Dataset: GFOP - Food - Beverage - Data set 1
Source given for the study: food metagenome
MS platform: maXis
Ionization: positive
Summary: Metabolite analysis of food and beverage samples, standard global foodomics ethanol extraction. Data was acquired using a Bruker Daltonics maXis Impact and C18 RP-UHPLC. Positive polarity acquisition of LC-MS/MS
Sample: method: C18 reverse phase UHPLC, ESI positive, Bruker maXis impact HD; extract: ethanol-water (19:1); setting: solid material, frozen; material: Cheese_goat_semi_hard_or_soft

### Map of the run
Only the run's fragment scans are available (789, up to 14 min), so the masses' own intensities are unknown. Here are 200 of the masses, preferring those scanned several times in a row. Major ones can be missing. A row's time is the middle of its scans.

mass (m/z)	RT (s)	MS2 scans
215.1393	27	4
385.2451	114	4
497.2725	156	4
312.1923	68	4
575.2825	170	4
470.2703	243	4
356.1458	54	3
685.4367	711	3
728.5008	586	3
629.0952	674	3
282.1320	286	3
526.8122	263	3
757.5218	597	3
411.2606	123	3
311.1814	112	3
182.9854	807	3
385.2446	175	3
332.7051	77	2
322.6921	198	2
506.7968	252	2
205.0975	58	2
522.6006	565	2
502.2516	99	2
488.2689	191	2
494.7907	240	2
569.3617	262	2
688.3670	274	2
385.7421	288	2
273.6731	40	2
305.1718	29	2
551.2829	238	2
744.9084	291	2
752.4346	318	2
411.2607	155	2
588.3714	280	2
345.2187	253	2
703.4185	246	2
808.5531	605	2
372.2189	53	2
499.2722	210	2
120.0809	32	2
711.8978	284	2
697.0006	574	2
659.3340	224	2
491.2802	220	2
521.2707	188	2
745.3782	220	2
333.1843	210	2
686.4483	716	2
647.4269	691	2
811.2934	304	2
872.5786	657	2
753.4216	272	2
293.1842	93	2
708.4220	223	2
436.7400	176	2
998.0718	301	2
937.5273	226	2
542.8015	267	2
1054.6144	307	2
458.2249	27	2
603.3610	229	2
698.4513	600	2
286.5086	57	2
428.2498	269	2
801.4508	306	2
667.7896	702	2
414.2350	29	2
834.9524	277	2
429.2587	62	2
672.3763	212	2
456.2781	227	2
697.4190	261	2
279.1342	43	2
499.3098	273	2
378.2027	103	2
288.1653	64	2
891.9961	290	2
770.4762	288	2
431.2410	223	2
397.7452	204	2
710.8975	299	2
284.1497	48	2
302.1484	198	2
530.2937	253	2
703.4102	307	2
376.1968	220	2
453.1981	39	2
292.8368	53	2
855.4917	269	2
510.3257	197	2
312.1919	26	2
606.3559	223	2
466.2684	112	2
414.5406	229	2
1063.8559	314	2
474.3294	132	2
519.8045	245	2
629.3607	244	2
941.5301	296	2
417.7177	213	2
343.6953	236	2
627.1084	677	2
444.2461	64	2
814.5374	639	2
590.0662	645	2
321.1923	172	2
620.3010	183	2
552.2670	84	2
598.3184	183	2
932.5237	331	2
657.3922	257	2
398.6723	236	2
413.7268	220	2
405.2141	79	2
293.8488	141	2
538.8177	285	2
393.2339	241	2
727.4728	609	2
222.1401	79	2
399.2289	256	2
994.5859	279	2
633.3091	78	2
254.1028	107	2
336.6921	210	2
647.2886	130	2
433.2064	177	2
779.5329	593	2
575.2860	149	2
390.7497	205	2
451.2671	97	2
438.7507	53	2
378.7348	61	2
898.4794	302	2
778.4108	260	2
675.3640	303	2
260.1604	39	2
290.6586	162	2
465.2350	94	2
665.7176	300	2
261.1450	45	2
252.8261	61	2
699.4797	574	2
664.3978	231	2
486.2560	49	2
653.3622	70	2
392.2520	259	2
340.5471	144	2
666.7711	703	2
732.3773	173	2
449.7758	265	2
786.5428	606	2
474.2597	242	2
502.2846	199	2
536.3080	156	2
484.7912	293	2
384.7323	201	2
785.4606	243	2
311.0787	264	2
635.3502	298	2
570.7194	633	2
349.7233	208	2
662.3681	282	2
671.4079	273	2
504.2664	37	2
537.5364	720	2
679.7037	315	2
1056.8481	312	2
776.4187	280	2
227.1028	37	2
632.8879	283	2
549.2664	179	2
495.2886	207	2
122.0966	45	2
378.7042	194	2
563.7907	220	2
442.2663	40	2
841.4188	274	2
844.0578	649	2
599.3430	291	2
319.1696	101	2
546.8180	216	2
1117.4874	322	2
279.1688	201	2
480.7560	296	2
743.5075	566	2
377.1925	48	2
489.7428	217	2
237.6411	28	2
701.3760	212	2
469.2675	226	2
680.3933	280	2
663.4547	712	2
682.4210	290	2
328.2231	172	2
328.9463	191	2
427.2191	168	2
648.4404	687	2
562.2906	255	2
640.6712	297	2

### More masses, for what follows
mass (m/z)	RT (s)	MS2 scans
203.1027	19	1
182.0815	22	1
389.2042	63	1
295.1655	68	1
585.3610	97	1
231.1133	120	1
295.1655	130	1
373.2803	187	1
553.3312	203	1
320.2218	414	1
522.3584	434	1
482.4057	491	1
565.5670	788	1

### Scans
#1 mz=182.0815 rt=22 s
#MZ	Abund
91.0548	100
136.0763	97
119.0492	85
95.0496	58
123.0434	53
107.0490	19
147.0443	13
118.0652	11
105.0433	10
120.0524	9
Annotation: Losses: CH2O2 (formic acid (or H2O + CO)) to 136.0763, C2H5NO2 (glycine) to 107.0490. Marker ions: 136.0763 tyrosine immonium, 107.0490 hydroxybenzyl, 91.0548 benzyl/tropylium. Putatively Tyrosine (C9H11NO3, [M+H]+): NC(Cc1ccc(O)cc1)C(=O)O. (Organic acids and derivatives > Carboxylic acids and derivatives)

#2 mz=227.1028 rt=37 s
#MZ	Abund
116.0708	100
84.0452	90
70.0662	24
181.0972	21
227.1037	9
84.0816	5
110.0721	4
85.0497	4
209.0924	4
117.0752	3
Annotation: Fragments: 116.0708 C5H10NO2+, 84.0452 C4H6NO+. PyroGlu-Pro, C10H14N2O4, [M+H]+, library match (level 2). SMILES O=C1CCC(C(=O)N2CCCC2C(=O)O)N1. (Carboxylic acids and derivatives)

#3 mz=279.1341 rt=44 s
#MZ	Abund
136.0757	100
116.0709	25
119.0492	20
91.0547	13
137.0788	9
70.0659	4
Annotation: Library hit: tyrosyl-proline; C14H18N2O4; [M+H]+; NC(Cc1ccc(O)cc1)C(=O)N1CCCC1C(=O)O.

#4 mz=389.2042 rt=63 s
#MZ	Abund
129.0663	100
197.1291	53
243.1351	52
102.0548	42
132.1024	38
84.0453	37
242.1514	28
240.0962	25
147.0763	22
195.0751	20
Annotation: [M+H]+ of C16H28N4O7; a weak lead is Glu-Gln-Leu, CC(C)CC(NC(=O)C(CCC(N)=O)NC(=O)C(N)CCC(=O)O)C(=O)O or something close to it. (p = 0.51). Likely class: Carboxylic acids and derivatives.
Ranked candidates for C16H28N4O7 [M+H]+:
Glu-Gln-Leu, CC(C)CC(NC(=O)C(CCC(N)=O)NC(=O)C(N)CCC(=O)O)C(=O)O 0.24
Glu-Gln-Ile, CCC(C)C(NC(=O)C(CCC(N)=O)NC(=O)C(N)CCC(=O)O)C(=O)O 0.06
Gln-Glu-Leu, CC(C)CC(NC(=O)C(CCC(=O)O)NC(=O)C(N)CCC(N)=O)C(=O)O 0.03
not listed 0.67

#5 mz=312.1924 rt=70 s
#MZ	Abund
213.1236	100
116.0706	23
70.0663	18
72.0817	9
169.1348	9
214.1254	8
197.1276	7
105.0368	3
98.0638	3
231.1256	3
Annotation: Diagnostic: 72.0817 valine immonium. [M+H]+, C15H25N3O4, CC(C)C(N)C(=O)N1CCCC1C(=O)N1CCCC1C(=O)O, Val-pro-pro [level 2]. (Organic Polymers / Polypeptides)

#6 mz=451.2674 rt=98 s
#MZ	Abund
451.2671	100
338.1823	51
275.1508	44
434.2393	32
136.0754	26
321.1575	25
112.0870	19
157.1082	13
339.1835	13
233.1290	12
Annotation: Assigned product ions: 434.2393 C21H32N5O5+, 338.1823 C15H24N5O4+, 321.1575 C15H21N4O4+, 275.1508 C14H19N4O2+, 136.0754 C8H10NO+, 112.0870 C5H10N3+. [M+H]+ of C21H34N6O5; a weak lead is Arg-Tyr-Ile, CCC(C)C(NC(=O)C(Cc1ccc(O)cc1)NC(=O)C(N)CCCN=C(N)N)C(=O)O or something close to it. (p = 0.52) Likely class: Polypeptides.

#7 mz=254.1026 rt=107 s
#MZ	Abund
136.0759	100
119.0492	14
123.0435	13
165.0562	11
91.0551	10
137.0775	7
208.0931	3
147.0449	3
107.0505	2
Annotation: Tentatively N-Lactoyl-tyrosine (N-Lac-Tyr), CC(O)C(=O)NC(Cc1ccc(O)cc1)C(=O)O (C12H15NO5, [M+H]+). (p = 0.67).
Ranked candidates for C12H15NO5 [M+H]+:
N-Lactoyl-tyrosine (N-Lac-Tyr), CC(O)C(=O)NC(Cc1ccc(O)cc1)C(=O)O 0.67
not listed 0.33

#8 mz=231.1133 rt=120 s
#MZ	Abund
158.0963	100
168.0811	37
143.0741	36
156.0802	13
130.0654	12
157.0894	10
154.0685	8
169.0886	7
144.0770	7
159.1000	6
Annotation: Level 2: Tetrahydroharman-3-carboxylic acid | C13H14N2O2 | [M+H]+ | N1C(C(=O)O)Cc2c([nH]c3ccccc23)C1C. Compound class: Alkaloids and derivatives > Harmala alkaloids.

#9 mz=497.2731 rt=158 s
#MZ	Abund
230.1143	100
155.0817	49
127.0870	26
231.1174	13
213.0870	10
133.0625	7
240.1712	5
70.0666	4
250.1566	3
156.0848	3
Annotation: [M+H]+ of C22H36N6O7; a weak lead is CCC(C)C(NC(=O)C1CCCN1C(=O)CN)C(=O)N1CCCC1C(=O)NC(CC(N)=O)C(=O)O or something close to it. (p = 0.52) Likely class: Polypeptides.

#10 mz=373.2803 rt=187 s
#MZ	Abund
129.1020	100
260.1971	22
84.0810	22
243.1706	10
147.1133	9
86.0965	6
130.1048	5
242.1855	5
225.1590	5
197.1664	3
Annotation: [M+H]+ of C18H36N4O4; a weak lead is Lys-Ile-Leu, CCC(C)C(NC(=O)C(N)CCCCN)C(=O)NC(CC(C)C)C(=O)O or something close to it. (p = 0.52) Likely class: Polypeptides.

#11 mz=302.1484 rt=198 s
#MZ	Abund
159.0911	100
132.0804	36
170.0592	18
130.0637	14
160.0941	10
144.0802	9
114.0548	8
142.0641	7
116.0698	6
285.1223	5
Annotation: Marker ions: 159.0911 tryptophan immonium. Formula C16H19N3O3, ion [M+H]+. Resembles trp-pro (NC(Cc1c[nH]c2ccccc12)C(=O)N1CCCC1C(=O)O) but not peak for peak; possibly an isomer. Belongs to Carboxylic acids and derivatives.

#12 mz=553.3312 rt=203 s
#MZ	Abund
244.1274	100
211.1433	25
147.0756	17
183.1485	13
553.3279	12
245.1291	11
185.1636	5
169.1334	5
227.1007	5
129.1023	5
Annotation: [M+H]+ of C26H44N6O7; a weak lead is CC(C)CC(N)C(=O)N1CCCC1C(=O)NC(C(=O)N1CCCC1C(=O)NC(CCC(N)=O)C(=O)O)C(C)C or something close to it. (p = 0.52)

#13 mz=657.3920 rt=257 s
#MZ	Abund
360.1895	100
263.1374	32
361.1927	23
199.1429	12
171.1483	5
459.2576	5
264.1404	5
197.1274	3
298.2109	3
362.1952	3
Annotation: [M+H]+ of C34H52N6O7; probably CC(C)C(N)C(=O)NC(C(=O)NC(C(=O)N1CCCC1C(=O)N1CCCC1C(=O)NC(Cc1ccccc1)C(=O)O)C(C)C)C(C)C or a near isomer. (p = 0.72) Likely class: Polypeptides.

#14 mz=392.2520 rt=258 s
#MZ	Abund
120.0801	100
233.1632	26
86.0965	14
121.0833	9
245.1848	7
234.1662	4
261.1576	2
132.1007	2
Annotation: Assigned ions: 120.0801 C8H10N+, 86.0965 C5H12N+. [M+H]+ of C21H33N3O4; a weak lead is Phe-Leu-Leu, CC(C)CC(NC(=O)C(CC(C)C)NC(=O)C(N)Cc1ccccc1)C(=O)O or something close to it. (p = 0.53). Likely class: Polypeptides.
Ranked candidates for C21H33N3O4 [M+H]+:
Phe-Leu-Leu, CC(C)CC(NC(=O)C(CC(C)C)NC(=O)C(N)Cc1ccccc1)C(=O)O 0.34
Phe-Leu-Ile, CCC(C)C(NC(=O)C(CC(C)C)NC(=O)C(N)Cc1ccccc1)C(=O)O 0.14
Phe-Ile-Leu, CCC(C)C(NC(=O)C(N)Cc1ccccc1)C(=O)NC(CC(C)C)C(=O)O 0.08
Phe-Ile-Ile, CCC(C)C(NC(=O)C(NC(=O)C(N)Cc1ccccc1)C(C)CC)C(=O)O 0.05
not listed 0.39

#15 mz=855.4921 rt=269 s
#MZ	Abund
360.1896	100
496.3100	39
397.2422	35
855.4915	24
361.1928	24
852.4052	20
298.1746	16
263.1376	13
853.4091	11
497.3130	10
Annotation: [M+H]+ of C43H66N8O10; a weak lead is CC(C)C(NC(=O)C(NC(=O)C1CCCN1C(=O)C(N)C(C)O)C(C)C)C(=O)NC(C(=O)N1CCCC1C(=O)N1CCCC1C(=O)NC(Cc1ccccc1)C(=O)O)C(C)C or something close to it. (p = 0.59) Likely class: Polypeptides.

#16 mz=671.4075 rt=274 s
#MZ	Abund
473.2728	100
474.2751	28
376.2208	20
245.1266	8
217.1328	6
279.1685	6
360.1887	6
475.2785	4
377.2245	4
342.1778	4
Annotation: Peaks explained: 473.2728 C20H37N6O7+, 376.2208 C15H30N5O6+. [M+H]+ of C35H54N6O7; a weak lead is CC(C)CC(NC(=O)C(Cc1ccccc1)NC(=O)C1CCCN1C(=O)C1CCCN1C(=O)C(NC(=O)C(N)C(C)C)C(C)C)C(=O)O or something close to it. (p = 0.58) Likely class: Polypeptides.

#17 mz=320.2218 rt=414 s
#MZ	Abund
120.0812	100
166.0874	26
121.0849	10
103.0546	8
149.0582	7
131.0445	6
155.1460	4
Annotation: Neutral formula C19H29NO3 ([M+H]+); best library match Phe-C10:0, SMILES CCCCCCCCCC(=O)NC(Cc1ccccc1)C(=O)O.

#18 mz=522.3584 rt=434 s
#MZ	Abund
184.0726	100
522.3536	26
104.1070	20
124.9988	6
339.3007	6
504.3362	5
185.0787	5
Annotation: Fragment formulas: 184.0726 C5H15NO4P+, 104.1070 C5H14NO+. Fragments are those of a lysophosphatidylcholine. Mass fits LPC 18:1, C26H52NO7P, as [M+H]+.

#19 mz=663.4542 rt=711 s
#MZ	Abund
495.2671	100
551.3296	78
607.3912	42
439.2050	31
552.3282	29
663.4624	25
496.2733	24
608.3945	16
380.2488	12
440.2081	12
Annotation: Neutral formula C42H63O4P ([M+H]+); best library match Tris(2,4-di-tert-butylphenyl)phosphate, SMILES CC(C)(C)c1ccc(OP(=O)(Oc2ccc(C(C)(C)C)cc2C(C)(C)C)Oc2ccc(C(C)(C)C)cc2C(C)(C)C)c(C(C)(C)C)c1. Belongs to Organic acids and derivatives / Organic phosphoric acids and derivatives.

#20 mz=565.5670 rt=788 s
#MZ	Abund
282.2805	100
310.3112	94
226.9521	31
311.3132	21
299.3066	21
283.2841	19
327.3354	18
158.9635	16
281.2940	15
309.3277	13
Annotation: [M+H]+ of C36H72N2O2; a weak lead is N-[2-(hexadecanoylamino)ethyl]octadecanamide, CCCCCCCCCCCCCCCCCC(=O)NCCNC(=O)CCCCCCCCCCCCCCC or something close to it. (p = 0.62)

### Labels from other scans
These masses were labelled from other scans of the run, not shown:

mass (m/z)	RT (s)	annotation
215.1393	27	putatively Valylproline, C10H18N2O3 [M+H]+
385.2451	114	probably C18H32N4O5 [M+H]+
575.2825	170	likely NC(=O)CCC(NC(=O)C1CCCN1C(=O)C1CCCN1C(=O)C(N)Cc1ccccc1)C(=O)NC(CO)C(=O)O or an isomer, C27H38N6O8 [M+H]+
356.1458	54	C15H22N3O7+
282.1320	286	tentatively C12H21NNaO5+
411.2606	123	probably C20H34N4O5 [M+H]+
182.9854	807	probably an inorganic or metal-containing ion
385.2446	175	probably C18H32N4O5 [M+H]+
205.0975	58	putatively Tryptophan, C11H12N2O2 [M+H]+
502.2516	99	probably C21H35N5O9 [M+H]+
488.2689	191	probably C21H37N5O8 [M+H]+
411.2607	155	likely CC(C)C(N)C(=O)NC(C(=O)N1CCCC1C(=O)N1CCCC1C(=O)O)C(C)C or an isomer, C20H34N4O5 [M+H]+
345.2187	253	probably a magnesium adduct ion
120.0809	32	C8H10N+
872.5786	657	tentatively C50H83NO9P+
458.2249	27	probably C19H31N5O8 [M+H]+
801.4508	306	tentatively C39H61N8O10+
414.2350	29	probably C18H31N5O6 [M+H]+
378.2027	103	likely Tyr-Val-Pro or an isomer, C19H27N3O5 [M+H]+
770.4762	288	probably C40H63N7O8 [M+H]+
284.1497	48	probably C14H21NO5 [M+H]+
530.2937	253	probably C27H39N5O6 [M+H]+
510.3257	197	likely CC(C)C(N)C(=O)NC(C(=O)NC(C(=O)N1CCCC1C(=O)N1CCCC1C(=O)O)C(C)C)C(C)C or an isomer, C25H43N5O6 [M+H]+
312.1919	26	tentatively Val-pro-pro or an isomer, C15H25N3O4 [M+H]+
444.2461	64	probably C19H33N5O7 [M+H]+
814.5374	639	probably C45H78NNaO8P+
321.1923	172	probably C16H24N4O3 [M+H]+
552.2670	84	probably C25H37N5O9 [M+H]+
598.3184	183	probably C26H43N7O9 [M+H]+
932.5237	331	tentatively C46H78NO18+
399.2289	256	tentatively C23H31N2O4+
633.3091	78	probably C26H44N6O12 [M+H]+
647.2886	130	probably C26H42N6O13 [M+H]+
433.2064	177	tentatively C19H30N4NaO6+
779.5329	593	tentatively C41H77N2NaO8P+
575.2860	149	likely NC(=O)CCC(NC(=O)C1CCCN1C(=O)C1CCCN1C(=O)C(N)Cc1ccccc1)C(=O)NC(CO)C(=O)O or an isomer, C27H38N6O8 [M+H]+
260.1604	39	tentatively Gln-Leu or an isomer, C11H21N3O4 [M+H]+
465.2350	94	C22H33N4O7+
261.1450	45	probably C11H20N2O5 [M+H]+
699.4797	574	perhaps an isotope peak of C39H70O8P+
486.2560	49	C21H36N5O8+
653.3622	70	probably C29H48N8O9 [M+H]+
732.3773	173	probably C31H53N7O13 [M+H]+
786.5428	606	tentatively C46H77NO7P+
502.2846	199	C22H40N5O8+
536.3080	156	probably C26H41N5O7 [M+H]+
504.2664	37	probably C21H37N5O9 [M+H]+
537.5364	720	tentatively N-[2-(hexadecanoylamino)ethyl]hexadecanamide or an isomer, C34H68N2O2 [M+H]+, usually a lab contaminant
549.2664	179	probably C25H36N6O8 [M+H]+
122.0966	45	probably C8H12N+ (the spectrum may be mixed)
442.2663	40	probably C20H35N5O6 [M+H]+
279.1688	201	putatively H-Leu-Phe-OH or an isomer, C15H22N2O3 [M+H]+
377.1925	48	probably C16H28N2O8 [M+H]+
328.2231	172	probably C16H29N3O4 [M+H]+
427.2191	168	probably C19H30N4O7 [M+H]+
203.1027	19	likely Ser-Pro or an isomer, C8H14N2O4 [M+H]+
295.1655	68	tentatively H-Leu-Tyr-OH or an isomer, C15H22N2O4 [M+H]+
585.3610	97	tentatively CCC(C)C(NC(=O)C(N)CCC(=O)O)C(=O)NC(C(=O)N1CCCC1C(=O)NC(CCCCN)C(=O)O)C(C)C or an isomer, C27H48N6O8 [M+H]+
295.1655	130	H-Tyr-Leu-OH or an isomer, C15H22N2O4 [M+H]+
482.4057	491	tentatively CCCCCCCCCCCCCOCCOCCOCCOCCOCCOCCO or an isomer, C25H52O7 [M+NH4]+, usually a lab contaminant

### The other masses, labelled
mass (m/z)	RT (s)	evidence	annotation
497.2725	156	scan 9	tentatively CCC(C)C(NC(=O)C1CCCN1C(=O)CN)C(=O)N1CCCC1C(=O)NC(CC(N)=O)C(=O)O or an isomer, C22H36N6O7 [M+H]+
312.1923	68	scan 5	putatively Val-pro-pro, C15H25N3O4 [M+H]+
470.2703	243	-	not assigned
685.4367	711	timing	probably [M+Na]+ of the molecule that gives 663.4547 (putatively Tris(2,4-di-tert-butylphenyl)phosphate), usually a lab contaminant
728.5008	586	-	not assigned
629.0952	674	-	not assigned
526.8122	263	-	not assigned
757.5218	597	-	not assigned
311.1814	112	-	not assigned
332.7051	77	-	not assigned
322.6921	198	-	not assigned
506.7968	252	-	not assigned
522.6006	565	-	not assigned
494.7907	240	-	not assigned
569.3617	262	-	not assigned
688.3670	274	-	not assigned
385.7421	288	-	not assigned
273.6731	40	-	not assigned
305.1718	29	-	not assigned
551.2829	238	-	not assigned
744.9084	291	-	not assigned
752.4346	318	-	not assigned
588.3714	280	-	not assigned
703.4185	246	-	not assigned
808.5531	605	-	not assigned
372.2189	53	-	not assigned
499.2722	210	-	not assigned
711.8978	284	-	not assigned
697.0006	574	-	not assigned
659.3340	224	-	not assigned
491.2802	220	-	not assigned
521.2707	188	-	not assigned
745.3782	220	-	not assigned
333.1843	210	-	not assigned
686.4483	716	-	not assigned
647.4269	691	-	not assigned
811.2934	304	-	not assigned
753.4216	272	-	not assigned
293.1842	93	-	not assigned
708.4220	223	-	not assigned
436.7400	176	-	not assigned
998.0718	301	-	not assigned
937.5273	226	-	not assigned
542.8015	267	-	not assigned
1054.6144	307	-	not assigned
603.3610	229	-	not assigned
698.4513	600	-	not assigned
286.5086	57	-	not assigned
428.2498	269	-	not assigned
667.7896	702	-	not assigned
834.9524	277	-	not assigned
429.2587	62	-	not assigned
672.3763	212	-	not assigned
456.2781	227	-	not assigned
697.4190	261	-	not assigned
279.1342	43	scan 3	putatively tyrosyl-proline, C14H18N2O4 [M+H]+
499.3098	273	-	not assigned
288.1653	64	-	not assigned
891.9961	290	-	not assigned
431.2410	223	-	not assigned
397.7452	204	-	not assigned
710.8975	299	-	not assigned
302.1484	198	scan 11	tentatively trp-pro or an isomer, C16H19N3O3 [M+H]+
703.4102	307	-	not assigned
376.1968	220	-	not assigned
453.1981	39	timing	probably [2M+H]+ of the molecule that gives 227.1028 (putatively PyroGlu-Pro)
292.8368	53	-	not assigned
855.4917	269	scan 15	tentatively CC(C)C(NC(=O)C(NC(=O)C1CCCN1C(=O)C(N)C(C)O)C(C)C)C(=O)NC(C(=O)N1CCCC1C(=O)N1CCCC1C(=O)NC(Cc1ccccc1)C(=O)O)C(C)C or an isomer, C43H66N8O10 [M+H]+
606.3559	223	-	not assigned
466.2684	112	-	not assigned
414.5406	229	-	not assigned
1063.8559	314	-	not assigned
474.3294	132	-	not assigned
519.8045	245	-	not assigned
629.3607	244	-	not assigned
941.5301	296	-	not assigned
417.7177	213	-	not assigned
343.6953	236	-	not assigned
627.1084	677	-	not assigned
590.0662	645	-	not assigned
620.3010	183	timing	probably [M+Na]+ of the molecule that gives 598.3184 (C26H43N7O9)
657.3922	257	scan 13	likely CC(C)C(N)C(=O)NC(C(=O)NC(C(=O)N1CCCC1C(=O)N1CCCC1C(=O)NC(Cc1ccccc1)C(=O)O)C(C)C)C(C)C or an isomer, C34H52N6O7 [M+H]+
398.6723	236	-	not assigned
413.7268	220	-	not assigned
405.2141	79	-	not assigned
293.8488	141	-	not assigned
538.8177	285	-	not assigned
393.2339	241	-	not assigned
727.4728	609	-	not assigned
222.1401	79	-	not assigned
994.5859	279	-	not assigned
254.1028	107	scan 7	tentatively N-Lactoyl-tyrosine (N-Lac-Tyr), C12H15NO5 [M+H]+
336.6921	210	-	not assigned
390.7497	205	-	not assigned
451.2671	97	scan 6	tentatively Arg-Tyr-Ile or an isomer, C21H34N6O5 [M+H]+
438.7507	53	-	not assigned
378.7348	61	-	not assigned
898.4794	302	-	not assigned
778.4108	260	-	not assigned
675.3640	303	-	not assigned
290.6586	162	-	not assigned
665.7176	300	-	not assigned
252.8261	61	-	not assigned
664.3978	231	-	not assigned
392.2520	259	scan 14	tentatively Phe-Leu-Leu or an isomer, C21H33N3O4 [M+H]+
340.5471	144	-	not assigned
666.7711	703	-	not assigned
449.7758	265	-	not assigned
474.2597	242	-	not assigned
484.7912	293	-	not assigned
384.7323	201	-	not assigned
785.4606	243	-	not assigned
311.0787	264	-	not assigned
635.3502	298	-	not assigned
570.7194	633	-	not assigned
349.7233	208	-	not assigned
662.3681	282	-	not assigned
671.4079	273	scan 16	tentatively CC(C)CC(NC(=O)C(Cc1ccccc1)NC(=O)C1CCCN1C(=O)C1CCCN1C(=O)C(NC(=O)C(N)C(C)C)C(C)C)C(=O)O or an isomer, C35H54N6O7 [M+H]+
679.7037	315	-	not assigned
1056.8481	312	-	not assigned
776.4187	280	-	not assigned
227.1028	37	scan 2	putatively PyroGlu-Pro, C10H14N2O4 [M+H]+
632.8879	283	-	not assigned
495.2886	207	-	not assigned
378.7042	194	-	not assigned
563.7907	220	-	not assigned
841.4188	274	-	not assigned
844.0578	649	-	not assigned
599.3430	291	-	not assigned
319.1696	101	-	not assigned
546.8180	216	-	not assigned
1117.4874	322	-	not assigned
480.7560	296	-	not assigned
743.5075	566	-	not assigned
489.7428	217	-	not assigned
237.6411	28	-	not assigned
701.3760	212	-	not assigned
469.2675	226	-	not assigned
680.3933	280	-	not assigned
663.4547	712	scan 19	putatively Tris(2,4-di-tert-butylphenyl)phosphate, C42H63O4P [M+H]+, usually a lab contaminant
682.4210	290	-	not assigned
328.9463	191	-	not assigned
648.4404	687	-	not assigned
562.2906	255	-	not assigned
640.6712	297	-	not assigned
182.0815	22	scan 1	putatively Tyrosine, C9H11NO3 [M+H]+
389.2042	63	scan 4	tentatively Glu-Gln-Leu or an isomer, C16H28N4O7 [M+H]+
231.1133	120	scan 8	putatively Tetrahydroharman-3-carboxylic acid, C13H14N2O2 [M+H]+
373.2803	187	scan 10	tentatively Lys-Ile-Leu or an isomer, C18H36N4O4 [M+H]+
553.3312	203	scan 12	tentatively CC(C)CC(N)C(=O)N1CCCC1C(=O)NC(C(=O)N1CCCC1C(=O)NC(CCC(N)=O)C(=O)O)C(C)C or an isomer, C26H44N6O7 [M+H]+
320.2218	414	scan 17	putatively Phe-C10:0, C19H29NO3 [M+H]+
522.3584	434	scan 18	LPC 18:1, C26H52NO7P [M+H]+
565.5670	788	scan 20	tentatively N-[2-(hexadecanoylamino)ethyl]octadecanamide or an isomer, C36H72N2O2 [M+H]+, usually a lab contaminant

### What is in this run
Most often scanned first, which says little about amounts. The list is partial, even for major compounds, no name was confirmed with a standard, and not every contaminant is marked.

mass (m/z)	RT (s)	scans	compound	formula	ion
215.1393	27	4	putatively Valylproline	C10H18N2O3	[M+H]+
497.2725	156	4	tentatively CCC(C)C(NC(=O)C1CCCN1C(=O)CN)C(=O)N1CCCC1C(=O)NC(CC(N)=O)C(=O)O or an isomer	C22H36N6O7	[M+H]+
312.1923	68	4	putatively Val-pro-pro	C15H25N3O4	[M+H]+
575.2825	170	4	likely NC(=O)CCC(NC(=O)C1CCCN1C(=O)C1CCCN1C(=O)C(N)Cc1ccccc1)C(=O)NC(CO)C(=O)O or an isomer	C27H38N6O8	[M+H]+
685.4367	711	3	putatively Tris(2,4-di-tert-butylphenyl)phosphate, usually a lab contaminant	C42H63O4P	probably [M+Na]+
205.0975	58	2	putatively Tryptophan	C11H12N2O2	[M+H]+
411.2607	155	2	likely CC(C)C(N)C(=O)NC(C(=O)N1CCCC1C(=O)N1CCCC1C(=O)O)C(C)C or an isomer	C20H34N4O5	[M+H]+
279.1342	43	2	putatively tyrosyl-proline	C14H18N2O4	[M+H]+
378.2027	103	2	likely Tyr-Val-Pro or an isomer	C19H27N3O5	[M+H]+
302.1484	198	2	tentatively trp-pro or an isomer	C16H19N3O3	[M+H]+
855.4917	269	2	tentatively CC(C)C(NC(=O)C(NC(=O)C1CCCN1C(=O)C(N)C(C)O)C(C)C)C(=O)NC(C(=O)N1CCCC1C(=O)N1CCCC1C(=O)NC(Cc1ccccc1)C(=O)O)C(C)C or an isomer	C43H66N8O10	[M+H]+
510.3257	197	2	likely CC(C)C(N)C(=O)NC(C(=O)NC(C(=O)N1CCCC1C(=O)N1CCCC1C(=O)O)C(C)C)C(C)C or an isomer	C25H43N5O6	[M+H]+
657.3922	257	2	likely CC(C)C(N)C(=O)NC(C(=O)NC(C(=O)N1CCCC1C(=O)N1CCCC1C(=O)NC(Cc1ccccc1)C(=O)O)C(C)C)C(C)C or an isomer	C34H52N6O7	[M+H]+
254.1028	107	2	tentatively N-Lactoyl-tyrosine (N-Lac-Tyr)	C12H15NO5	[M+H]+
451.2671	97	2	tentatively Arg-Tyr-Ile or an isomer	C21H34N6O5	[M+H]+
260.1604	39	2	tentatively Gln-Leu or an isomer	C11H21N3O4	[M+H]+
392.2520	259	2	tentatively Phe-Leu-Leu or an isomer	C21H33N3O4	[M+H]+
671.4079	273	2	tentatively CC(C)CC(NC(=O)C(Cc1ccccc1)NC(=O)C1CCCN1C(=O)C1CCCN1C(=O)C(NC(=O)C(N)C(C)C)C(C)C)C(=O)O or an isomer	C35H54N6O7	[M+H]+
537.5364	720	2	tentatively N-[2-(hexadecanoylamino)ethyl]hexadecanamide or an isomer, usually a lab contaminant	C34H68N2O2	[M+H]+
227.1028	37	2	putatively PyroGlu-Pro	C10H14N2O4	[M+H]+
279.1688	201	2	putatively H-Leu-Phe-OH or an isomer	C15H22N2O3	[M+H]+
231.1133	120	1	putatively Tetrahydroharman-3-carboxylic acid	C13H14N2O2	[M+H]+
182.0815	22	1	putatively Tyrosine	C9H11NO3	[M+H]+
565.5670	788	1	tentatively N-[2-(hexadecanoylamino)ethyl]octadecanamide or an isomer, usually a lab contaminant	C36H72N2O2	[M+H]+
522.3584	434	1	LPC 18:1	C26H52NO7P	[M+H]+
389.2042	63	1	tentatively Glu-Gln-Leu or an isomer	C16H28N4O7	[M+H]+
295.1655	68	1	tentatively H-Leu-Tyr-OH or an isomer	C15H22N2O4	[M+H]+
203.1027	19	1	likely Ser-Pro or an isomer	C8H14N2O4	[M+H]+
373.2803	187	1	tentatively Lys-Ile-Leu or an isomer	C18H36N4O4	[M+H]+
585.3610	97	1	tentatively CCC(C)C(NC(=O)C(N)CCC(=O)O)C(=O)NC(C(=O)N1CCCC1C(=O)NC(CCCCN)C(=O)O)C(C)C or an isomer	C27H48N6O8	[M+H]+
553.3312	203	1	tentatively CC(C)CC(N)C(=O)N1CCCC1C(=O)NC(C(=O)N1CCCC1C(=O)NC(CCC(N)=O)C(=O)O)C(C)C or an isomer	C26H44N6O7	[M+H]+
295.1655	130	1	H-Tyr-Leu-OH or an isomer	C15H22N2O4	[M+H]+
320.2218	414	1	putatively Phe-C10:0	C19H29NO3	[M+H]+
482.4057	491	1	tentatively CCCCCCCCCCCCCOCCOCCOCCOCCOCCOCCO or an isomer, usually a lab contaminant	C25H52O7	[M+NH4]+